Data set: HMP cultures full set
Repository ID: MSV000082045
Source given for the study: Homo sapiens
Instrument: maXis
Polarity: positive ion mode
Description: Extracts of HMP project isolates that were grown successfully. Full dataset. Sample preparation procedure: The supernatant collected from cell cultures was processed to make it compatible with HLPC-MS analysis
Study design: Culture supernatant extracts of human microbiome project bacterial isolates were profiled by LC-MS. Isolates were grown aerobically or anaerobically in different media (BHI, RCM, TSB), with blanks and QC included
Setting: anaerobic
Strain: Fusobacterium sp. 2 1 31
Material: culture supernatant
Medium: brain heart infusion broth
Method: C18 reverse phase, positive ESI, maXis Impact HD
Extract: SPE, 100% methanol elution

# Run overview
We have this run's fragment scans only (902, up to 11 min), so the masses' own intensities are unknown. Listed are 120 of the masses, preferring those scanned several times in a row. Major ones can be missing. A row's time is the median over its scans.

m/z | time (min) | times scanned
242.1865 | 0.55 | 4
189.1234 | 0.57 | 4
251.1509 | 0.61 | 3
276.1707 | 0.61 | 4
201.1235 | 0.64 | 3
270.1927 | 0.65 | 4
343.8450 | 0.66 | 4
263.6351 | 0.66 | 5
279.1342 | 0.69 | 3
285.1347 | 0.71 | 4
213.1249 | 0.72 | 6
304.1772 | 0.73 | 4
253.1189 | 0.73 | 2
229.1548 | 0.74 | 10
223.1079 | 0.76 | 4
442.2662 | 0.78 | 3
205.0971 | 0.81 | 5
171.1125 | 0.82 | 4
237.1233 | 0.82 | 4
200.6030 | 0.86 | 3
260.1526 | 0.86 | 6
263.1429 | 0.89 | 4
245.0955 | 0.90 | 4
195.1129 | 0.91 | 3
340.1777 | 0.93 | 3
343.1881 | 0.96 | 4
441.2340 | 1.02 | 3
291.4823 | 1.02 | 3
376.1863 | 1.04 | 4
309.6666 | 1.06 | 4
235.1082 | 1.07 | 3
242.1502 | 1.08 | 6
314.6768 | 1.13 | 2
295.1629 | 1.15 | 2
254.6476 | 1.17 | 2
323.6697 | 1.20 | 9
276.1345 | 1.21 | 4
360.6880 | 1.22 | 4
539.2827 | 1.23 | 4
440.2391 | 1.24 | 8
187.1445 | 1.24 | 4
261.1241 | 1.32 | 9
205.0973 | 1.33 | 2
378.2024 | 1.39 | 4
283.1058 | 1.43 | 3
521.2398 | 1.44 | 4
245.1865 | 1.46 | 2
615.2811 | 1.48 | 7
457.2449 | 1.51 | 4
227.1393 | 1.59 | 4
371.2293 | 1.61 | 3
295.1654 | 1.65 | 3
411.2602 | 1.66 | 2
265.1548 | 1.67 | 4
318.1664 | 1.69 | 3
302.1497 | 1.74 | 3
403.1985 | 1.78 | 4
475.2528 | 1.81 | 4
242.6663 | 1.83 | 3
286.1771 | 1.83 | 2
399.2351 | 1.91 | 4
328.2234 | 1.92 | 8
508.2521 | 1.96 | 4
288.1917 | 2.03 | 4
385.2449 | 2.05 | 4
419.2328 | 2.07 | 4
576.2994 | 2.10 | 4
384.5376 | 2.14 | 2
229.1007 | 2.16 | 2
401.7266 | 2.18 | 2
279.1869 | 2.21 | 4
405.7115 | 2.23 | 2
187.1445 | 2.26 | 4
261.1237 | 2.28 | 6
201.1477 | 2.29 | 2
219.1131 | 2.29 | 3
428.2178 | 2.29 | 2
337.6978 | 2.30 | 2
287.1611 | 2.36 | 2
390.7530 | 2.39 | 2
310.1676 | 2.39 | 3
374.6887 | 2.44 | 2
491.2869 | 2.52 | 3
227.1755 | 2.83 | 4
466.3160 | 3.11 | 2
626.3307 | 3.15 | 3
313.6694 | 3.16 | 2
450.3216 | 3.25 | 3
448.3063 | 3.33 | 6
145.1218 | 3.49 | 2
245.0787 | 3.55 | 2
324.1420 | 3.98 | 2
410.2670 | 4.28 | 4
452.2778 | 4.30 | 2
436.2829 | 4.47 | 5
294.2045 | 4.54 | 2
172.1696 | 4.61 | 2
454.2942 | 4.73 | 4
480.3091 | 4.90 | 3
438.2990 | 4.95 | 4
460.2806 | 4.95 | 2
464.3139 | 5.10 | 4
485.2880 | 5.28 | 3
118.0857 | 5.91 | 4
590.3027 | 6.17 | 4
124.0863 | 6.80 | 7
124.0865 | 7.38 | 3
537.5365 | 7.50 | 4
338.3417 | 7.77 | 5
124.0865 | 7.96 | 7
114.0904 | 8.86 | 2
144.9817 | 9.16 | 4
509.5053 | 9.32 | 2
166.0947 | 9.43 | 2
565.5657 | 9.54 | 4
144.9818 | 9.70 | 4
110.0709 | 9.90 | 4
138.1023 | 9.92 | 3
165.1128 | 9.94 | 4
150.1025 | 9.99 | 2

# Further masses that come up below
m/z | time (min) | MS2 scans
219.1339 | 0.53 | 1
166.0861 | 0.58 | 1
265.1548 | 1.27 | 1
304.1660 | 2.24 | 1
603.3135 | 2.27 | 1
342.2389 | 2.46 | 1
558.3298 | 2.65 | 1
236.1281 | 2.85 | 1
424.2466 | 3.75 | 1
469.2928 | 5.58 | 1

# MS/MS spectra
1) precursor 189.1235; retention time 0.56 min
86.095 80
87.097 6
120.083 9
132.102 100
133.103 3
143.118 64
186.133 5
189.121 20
[M+H]+ of Gly-Leu (C8H16N2O3); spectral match. CC(C)CC(NC(=O)CN)C(=O)O No standard was run, so an isomer is possible. Belongs to Organic acids and derivatives > Carboxylic acids and derivatives.
Peak formulas, by exact mass:
189.121 = precursor
143.118 = C7H15N2O+
132.102 = C6H14NO2+
86.095 = C5H12N+

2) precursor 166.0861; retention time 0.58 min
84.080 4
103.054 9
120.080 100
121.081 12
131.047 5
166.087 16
Likely Phenylalanine, NC(Cc1ccccc1)C(=O)O or a close isomer (C9H11NO2, [M+H]+). (p = 0.73). Likely class: Carboxylic acids and derivatives.
Possible structures for C9H11NO2 [M+H]+ (probability):
0.46 Phenylalanine, NC(Cc1ccccc1)C(=O)O
0.54 something else
Peak formulas, by exact mass:
166.087 = precursor
103.054 = C8H7+
84.080 = C5H10N+

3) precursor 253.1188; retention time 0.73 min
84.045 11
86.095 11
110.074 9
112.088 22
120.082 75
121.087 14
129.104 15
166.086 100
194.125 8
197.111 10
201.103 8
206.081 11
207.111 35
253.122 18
[M+H]+ of C12H16N2O4; a weak lead is Ser-phe, NC(CO)C(=O)NC(Cc1ccccc1)C(=O)O or something close to it.

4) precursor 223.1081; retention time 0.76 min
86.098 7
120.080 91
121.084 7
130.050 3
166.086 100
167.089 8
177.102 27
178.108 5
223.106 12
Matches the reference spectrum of Glycyl-L-phenylalanine. Formula C11H14N2O3, ion [M+H]+, structure NCC(=O)NC(Cc1ccccc1)C(=O)O. Compound class: Organic acids and derivatives / Carboxylic acids and derivatives.
Peak formulas, by exact mass:
223.106 = precursor
177.102 = C10H13N2O+
166.086 = C9H12NO2+

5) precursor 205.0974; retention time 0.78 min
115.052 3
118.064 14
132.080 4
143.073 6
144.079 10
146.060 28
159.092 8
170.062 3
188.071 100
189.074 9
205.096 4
Level 2: Tryptophan | C11H12N2O2 | [M+H]+ | NC(Cc1c[nH]c2ccccc12)C(=O)O The spectrum does not separate it from O=C(O)CNCc1c[nH]c2ccccc12. Compound class: Organoheterocyclic compounds > Indoles and derivatives.
Peak formulas, by exact mass:
205.096 = precursor
188.071 = C11H10NO2+
159.092 = C10H11N2+
146.060 = C9H8NO+
132.080 = C9H10N+
118.064 = C8H8N+

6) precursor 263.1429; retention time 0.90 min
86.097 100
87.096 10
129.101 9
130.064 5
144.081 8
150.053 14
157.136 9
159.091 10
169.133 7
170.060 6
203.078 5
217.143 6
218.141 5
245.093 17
[M+H]+ of C11H22N2O3S; a weak lead is Leu-met, CSCCC(NC(=O)C(N)CC(C)C)C(=O)O or something close to it. (p = 0.69). Likely class: Carboxylic acids and derivatives.
Possible structures for C11H22N2O3S [M+H]+ (probability):
0.36 Leu-met, CSCCC(NC(=O)C(N)CC(C)C)C(=O)O
0.06 H-Ile-Met-OH, CCC(C)C(N)C(=O)NC(CCSC)C(=O)O
0.58 something else
Peak formulas, by exact mass:
169.133 = C9H17N2O+
159.091 = C10H11N2+
144.081 = C10H10N+
130.064 = C9H8N+
129.101 = C6H13N2O+
86.097 = C5H12N+

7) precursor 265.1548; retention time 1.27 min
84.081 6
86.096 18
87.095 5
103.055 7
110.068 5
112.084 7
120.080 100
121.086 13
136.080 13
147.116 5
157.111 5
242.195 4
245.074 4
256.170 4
[M+H]+ of C14H20N2O3; a weak lead is Phenylalanylvaline, CC(C)C(NC(=O)C(N)Cc1ccccc1)C(=O)O or something close to it. A better scan would help confirm this. (p = 0.54).
Possible structures for C14H20N2O3 [M+H]+ (probability):
0.16 Phenylalanylvaline, CC(C)C(NC(=O)C(N)Cc1ccccc1)C(=O)O
0.84 something else
Peak formulas, by exact mass:
147.116 = C11H15+
86.096 = C5H12N+
84.081 = C5H10N+

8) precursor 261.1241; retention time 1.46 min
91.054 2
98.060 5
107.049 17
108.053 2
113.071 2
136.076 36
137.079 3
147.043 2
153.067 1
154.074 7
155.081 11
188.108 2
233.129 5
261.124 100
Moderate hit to cyclo(tyrosyl-prolyl), O=C1C(Cc2ccc(O)cc2)N=C(O)C2CCCN12; C14H16N2O3 as [M+H]+. The formula is firmer than the structure. Compound class: Carboxylic acids and derivatives.
Peak formulas, by exact mass:
261.124 = precursor
155.081 = C7H11N2O2+
154.074 = C7H10N2O2+•
147.043 = C9H7O2+
136.076 = C8H10NO+
113.071 = C5H9N2O+
107.049 = C7H7O+
98.060 = C5H8NO+
91.054 = C7H7+

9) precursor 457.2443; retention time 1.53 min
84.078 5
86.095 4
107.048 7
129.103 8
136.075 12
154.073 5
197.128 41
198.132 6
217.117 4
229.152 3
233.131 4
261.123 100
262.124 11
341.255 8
[M+H]+ of C24H32N4O5; a weak lead is Mabetailiamide, CC(C)C1NC(=O)C2CCCN2C(=O)C(Cc2ccc(O)cc2)NC(=O)C2CCCN2C1=O or something close to it. (p = 0.57). Likely class: Carboxylic acids and derivatives.
Peak formulas, by exact mass:
261.123 = C14H17N2O3+
233.131 = C18H17+
197.128 = C10H17N2O2+
136.075 = C8H10NO+
129.103 = C6H13N2O+
107.048 = C7H7O+

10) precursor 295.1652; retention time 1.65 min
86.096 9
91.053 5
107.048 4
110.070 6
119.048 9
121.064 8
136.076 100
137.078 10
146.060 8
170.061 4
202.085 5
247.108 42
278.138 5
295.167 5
Likely H-Tyr-Leu-OH, CC(C)CC(NC(=O)C(N)Cc1ccc(O)cc1)C(=O)O or a close isomer (C15H22N2O4, [M+H]+). (p = 0.82). Likely class: Carboxylic acids and derivatives.
Peak formulas, by exact mass:
295.167 = precursor
278.138 = C15H20NO4+
146.060 = C9H8NO+
136.076 = C8H10NO+
121.064 = C8H9O+
119.048 = C8H7O+
107.048 = C7H7O+
91.053 = C7H7+
86.096 = C5H12N+

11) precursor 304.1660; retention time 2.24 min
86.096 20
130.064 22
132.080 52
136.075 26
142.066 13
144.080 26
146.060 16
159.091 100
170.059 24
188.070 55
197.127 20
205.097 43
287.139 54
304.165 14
[M+H]+ of C16H21N3O3; a weak lead is tryptophylvaline, CC(C)C(NC(=O)C(N)Cc1c[nH]c2ccccc12)C(=O)O or something close to it. (p = 0.55). Likely class: Carboxylic acids and derivatives.
Peak formulas, by exact mass:
304.165 = precursor
205.097 = C11H13N2O2+
197.127 = C10H17N2O2+
188.070 = C11H10NO2+
170.059 = C11H8NO+
159.091 = C10H11N2+
146.060 = C9H8NO+
144.080 = C10H10N+
136.075 = C8H10NO+
132.080 = C9H10N+
130.064 = C9H8N+
86.096 = C5H12N+

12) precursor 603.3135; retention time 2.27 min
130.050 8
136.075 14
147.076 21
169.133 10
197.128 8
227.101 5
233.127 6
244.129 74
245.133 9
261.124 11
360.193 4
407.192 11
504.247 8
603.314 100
Likely CC(C)C(N)C(=O)N1CCCC1C(=O)NC(Cc1ccc(O)cc1)C(=O)N1CCCC1C(=O)NC(CCC(N)=O)C(=O)O or a close isomer (C29H42N6O8, [M+H]+). (p = 0.78). Likely class: Polypeptides.
Peak formulas, by exact mass:
603.314 = precursor
407.192 = C19H27N4O6+
244.129 = C10H18N3O4+
227.101 = C10H15N2O4+
197.128 = C10H17N2O2+
169.133 = C9H17N2O+
147.076 = C5H11N2O3+
136.075 = C8H10NO+
130.050 = C5H8NO3+

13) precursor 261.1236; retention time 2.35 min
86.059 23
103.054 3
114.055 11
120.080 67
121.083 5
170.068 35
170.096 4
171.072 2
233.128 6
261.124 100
[M+H]+ of C14H16N2O3. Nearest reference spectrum cyclo(Phe-4-Hyp), c1ccccc1CC1NC(=O)C2CC(O)CN2C1=O; the fit is partial, so an isomer is as likely. Compound class: Carboxylic acids and derivatives.
Peak formulas, by exact mass:
261.124 = precursor
233.128 = C13H17N2O2+
170.068 = C7H10N2O3+•
114.055 = C5H8NO2+
103.054 = C8H7+

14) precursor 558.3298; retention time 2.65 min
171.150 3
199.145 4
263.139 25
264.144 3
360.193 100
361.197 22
Likely CC(C)C(N)C(=O)NC(C(=O)N1CCCC1C(=O)N1CCCC1C(=O)NC(Cc1ccccc1)C(=O)O)C(C)C or a close isomer (C29H43N5O6, [M+H]+). (p = 0.78). Likely class: Polypeptides.
Peak formulas, by exact mass:
360.193 = C21H28O5+•

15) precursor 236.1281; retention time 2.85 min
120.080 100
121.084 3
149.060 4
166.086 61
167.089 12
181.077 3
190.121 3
C13H17NO3, seen as [M+H]+. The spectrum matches Phe-C4:0, C(Cc1ccccc1)(NC(=O)CCC)C(=O)O (MSI level 2).
Peak formulas, by exact mass:
166.086 = C9H12NO2+
149.060 = C9H9O2+

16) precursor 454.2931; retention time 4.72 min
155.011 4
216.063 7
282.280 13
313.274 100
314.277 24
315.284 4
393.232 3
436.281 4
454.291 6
Lipid: LPE 16:0 (C21H44NO7P, [M+H]+).
Peak formulas, by exact mass:
454.291 = precursor
436.281 = C21H43NO6P+
216.063 = C5H15NO6P+

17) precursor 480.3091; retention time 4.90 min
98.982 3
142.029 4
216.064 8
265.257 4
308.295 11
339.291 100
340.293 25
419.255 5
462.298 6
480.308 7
lysophosphatidylethanolamine; LPE 18:1; C23H46NO7P; [M+H]+.
Peak formulas, by exact mass:
480.308 = precursor
462.298 = C23H45NO6P+
419.255 = C21H40O6P+
308.295 = C20H38NO+

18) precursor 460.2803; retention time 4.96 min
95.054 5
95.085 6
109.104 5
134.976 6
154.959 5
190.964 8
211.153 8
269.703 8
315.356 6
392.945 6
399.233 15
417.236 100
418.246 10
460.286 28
A weak lead: LPE O-16:1, C21H44NO6P, [M+Na]+. (p = 0.58).
Peak formulas, by exact mass:
417.236 = C19H39NaO6P+
95.085 = C7H11+

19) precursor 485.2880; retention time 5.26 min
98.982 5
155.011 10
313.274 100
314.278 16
C22H45O9P, seen as [M+H]+: LPG 16:0. (lysophosphatidylglycerol).
Peak formulas, by exact mass:
313.274 = C19H37O3+
155.011 = C3H8O5P+

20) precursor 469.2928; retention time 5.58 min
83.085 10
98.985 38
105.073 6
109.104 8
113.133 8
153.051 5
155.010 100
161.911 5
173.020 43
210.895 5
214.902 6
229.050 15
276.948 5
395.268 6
A weak lead: LPG O-16:1, C22H45O8P, [M+H]+. (p = 0.56).
Peak formulas, by exact mass:
173.020 = C3H10O6P+
155.010 = C3H8O5P+
113.133 = C8H17+
98.985 = H4O4P+
83.085 = C6H11+

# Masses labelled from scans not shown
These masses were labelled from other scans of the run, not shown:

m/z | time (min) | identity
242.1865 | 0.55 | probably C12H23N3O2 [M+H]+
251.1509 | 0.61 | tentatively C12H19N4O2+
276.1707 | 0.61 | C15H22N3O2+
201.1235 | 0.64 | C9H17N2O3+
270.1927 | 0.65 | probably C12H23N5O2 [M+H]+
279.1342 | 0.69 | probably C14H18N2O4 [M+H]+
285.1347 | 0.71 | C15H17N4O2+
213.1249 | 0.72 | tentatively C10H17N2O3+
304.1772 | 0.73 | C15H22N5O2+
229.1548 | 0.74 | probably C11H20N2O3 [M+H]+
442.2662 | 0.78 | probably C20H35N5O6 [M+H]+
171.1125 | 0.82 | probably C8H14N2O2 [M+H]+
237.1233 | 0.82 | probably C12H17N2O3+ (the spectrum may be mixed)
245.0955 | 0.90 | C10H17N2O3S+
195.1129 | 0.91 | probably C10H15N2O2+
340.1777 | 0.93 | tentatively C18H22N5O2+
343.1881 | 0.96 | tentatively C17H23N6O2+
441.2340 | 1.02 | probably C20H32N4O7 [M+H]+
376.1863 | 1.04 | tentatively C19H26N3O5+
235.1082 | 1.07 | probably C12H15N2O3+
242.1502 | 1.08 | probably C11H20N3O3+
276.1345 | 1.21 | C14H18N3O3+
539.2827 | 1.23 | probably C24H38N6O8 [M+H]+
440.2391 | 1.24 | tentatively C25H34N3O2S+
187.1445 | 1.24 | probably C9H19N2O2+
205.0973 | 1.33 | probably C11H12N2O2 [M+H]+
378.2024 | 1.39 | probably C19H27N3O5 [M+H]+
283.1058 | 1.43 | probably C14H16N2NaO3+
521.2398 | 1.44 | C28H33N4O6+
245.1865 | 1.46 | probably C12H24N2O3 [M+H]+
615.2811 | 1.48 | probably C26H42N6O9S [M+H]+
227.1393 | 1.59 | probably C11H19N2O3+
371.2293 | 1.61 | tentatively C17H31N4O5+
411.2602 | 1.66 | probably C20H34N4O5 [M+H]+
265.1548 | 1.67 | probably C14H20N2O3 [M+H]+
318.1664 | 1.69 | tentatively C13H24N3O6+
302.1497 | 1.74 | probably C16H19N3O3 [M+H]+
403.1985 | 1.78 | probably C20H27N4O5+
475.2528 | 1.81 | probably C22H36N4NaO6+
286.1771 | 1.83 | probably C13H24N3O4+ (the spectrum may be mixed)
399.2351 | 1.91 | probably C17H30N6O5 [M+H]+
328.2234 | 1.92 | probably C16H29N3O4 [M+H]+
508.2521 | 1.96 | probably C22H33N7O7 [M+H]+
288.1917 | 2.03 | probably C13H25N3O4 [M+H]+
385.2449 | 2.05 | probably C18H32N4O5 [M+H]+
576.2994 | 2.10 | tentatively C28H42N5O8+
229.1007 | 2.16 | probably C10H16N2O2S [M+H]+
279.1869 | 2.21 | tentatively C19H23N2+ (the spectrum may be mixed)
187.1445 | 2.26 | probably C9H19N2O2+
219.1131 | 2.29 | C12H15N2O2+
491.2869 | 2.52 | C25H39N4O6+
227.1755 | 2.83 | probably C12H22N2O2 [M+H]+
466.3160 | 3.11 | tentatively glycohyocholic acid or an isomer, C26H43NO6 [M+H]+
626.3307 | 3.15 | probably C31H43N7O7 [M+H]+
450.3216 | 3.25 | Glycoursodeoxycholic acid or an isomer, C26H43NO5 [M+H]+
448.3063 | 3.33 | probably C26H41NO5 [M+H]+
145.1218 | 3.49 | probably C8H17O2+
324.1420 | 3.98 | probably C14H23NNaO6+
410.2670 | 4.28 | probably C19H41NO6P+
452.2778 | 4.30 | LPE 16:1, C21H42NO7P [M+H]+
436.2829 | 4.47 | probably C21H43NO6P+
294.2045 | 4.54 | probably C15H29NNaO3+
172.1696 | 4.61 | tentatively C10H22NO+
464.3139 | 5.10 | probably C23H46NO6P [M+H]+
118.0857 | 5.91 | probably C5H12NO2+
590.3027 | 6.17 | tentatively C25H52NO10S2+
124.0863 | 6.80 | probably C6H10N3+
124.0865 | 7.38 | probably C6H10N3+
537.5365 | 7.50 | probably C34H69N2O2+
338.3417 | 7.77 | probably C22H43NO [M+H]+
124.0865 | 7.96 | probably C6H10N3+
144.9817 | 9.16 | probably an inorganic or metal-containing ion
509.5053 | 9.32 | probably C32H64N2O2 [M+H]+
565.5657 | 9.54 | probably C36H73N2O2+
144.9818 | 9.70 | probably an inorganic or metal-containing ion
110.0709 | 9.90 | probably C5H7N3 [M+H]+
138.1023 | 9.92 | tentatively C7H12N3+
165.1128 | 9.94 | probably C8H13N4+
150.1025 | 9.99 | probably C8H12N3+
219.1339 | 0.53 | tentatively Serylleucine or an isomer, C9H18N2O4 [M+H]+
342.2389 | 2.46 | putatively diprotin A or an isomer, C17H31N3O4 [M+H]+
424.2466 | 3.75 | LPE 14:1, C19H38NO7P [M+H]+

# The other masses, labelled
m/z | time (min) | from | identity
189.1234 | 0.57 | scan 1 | putatively Gly-Leu or an isomer, C8H16N2O3 [M+H]+
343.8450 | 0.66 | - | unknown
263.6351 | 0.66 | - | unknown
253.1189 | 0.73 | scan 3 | tentatively Ser-phe or an isomer, C12H16N2O4 [M+H]+
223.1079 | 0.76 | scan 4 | putatively Glycyl-L-phenylalanine, C11H14N2O3 [M+H]+
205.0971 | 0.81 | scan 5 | putatively Tryptophan or an isomer, C11H12N2O2 [M+H]+
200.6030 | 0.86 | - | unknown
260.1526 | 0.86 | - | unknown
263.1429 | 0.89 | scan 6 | tentatively Leu-met or an isomer, C11H22N2O3S [M+H]+
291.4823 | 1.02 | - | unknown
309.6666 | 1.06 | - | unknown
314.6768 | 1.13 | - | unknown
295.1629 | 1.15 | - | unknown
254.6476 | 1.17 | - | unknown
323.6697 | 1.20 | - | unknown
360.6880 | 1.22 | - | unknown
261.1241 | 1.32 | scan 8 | tentatively cyclo(tyrosyl-prolyl) or an isomer, C14H16N2O3 [M+H]+
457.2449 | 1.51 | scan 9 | tentatively Mabetailiamide or an isomer, C24H32N4O5 [M+H]+
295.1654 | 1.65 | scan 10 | likely H-Tyr-Leu-OH or an isomer, C15H22N2O4 [M+H]+
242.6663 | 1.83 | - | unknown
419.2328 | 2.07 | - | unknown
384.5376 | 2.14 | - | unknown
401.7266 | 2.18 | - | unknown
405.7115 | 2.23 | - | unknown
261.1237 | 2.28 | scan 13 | tentatively cyclo(Phe-4-Hyp) or an isomer, C14H16N2O3 [M+H]+
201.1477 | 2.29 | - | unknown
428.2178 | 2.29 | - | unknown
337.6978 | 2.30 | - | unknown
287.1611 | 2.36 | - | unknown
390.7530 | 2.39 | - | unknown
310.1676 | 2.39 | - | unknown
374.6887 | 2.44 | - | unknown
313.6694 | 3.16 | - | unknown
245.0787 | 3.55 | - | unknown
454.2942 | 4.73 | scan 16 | LPE 16:0, C21H44NO7P [M+H]+
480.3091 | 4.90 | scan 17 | LPE 18:1, C23H46NO7P [M+H]+
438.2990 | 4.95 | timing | probably [M+H]+ of the molecule that gives 460.2806 (tentatively LPE O-16:1)
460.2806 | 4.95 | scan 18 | tentatively LPE O-16:1, C21H44NO6P [M+Na]+
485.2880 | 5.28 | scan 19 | putatively LPG 16:0, C22H45O9P [M+H]+
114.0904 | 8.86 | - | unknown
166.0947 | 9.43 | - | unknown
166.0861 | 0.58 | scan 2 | likely Phenylalanine or an isomer, C9H11NO2 [M+H]+
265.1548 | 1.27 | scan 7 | tentatively Phenylalanylvaline or an isomer, C14H20N2O3 [M+H]+
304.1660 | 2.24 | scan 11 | tentatively tryptophylvaline or an isomer, C16H21N3O3 [M+H]+
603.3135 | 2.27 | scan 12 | likely CC(C)C(N)C(=O)N1CCCC1C(=O)NC(Cc1ccc(O)cc1)C(=O)N1CCCC1C(=O)NC(CCC(N)=O)C(=O)O or an isomer, C29H42N6O8 [M+H]+
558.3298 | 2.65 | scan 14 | likely CC(C)C(N)C(=O)NC(C(=O)N1CCCC1C(=O)N1CCCC1C(=O)NC(Cc1ccccc1)C(=O)O)C(C)C or an isomer, C29H43N5O6 [M+H]+
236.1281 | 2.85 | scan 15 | putatively Phe-C4:0, C13H17NO3 [M+H]+
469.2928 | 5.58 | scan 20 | tentatively LPG O-16:1, C22H45O8P [M+H]+

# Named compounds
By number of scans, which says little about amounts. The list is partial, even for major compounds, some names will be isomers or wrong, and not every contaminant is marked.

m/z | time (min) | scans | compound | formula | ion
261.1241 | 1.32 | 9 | tentatively cyclo(tyrosyl-prolyl) or an isomer | C14H16N2O3 | [M+H]+
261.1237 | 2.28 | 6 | tentatively cyclo(Phe-4-Hyp) or an isomer | C14H16N2O3 | [M+H]+
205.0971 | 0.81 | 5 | putatively Tryptophan or an isomer | C11H12N2O2 | [M+H]+
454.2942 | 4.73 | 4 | LPE 16:0 | C21H44NO7P | [M+H]+
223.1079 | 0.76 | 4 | putatively Glycyl-L-phenylalanine | C11H14N2O3 | [M+H]+
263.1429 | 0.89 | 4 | tentatively Leu-met or an isomer | C11H22N2O3S | [M+H]+
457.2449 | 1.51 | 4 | tentatively Mabetailiamide or an isomer | C24H32N4O5 | [M+H]+
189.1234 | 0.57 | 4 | putatively Gly-Leu or an isomer | C8H16N2O3 | [M+H]+
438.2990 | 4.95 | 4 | tentatively LPE O-16:1 | C21H44NO6P | probably [M+H]+
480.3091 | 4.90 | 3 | LPE 18:1 | C23H46NO7P | [M+H]+
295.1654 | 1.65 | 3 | likely H-Tyr-Leu-OH or an isomer | C15H22N2O4 | [M+H]+
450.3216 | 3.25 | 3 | Glycoursodeoxycholic acid or an isomer | C26H43NO5 | [M+H]+
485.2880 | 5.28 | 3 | putatively LPG 16:0 | C22H45O9P | [M+H]+
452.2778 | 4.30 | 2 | LPE 16:1 | C21H42NO7P | [M+H]+
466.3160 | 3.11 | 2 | tentatively glycohyocholic acid or an isomer | C26H43NO6 | [M+H]+
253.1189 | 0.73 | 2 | tentatively Ser-phe or an isomer | C12H16N2O4 | [M+H]+
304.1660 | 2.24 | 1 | tentatively tryptophylvaline or an isomer | C16H21N3O3 | [M+H]+
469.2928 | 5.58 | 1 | tentatively LPG O-16:1 | C22H45O8P | [M+H]+
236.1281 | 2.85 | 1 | putatively Phe-C4:0 | C13H17NO3 | [M+H]+
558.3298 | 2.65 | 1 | likely CC(C)C(N)C(=O)NC(C(=O)N1CCCC1C(=O)N1CCCC1C(=O)NC(Cc1ccccc1)C(=O)O)C(C)C or an isomer | C29H43N5O6 | [M+H]+
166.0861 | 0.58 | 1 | likely Phenylalanine or an isomer | C9H11NO2 | [M+H]+
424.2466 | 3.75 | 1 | LPE 14:1 | C19H38NO7P | [M+H]+
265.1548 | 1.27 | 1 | tentatively Phenylalanylvaline or an isomer | C14H20N2O3 | [M+H]+
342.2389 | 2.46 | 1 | putatively diprotin A or an isomer | C17H31N3O4 | [M+H]+
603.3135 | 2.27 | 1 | likely CC(C)C(N)C(=O)N1CCCC1C(=O)NC(Cc1ccc(O)cc1)C(=O)N1CCCC1C(=O)NC(CCC(N)=O)C(=O)O or an isomer | C29H42N6O8 | [M+H]+
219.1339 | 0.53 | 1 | tentatively Serylleucine or an isomer | C9H18N2O4 | [M+H]+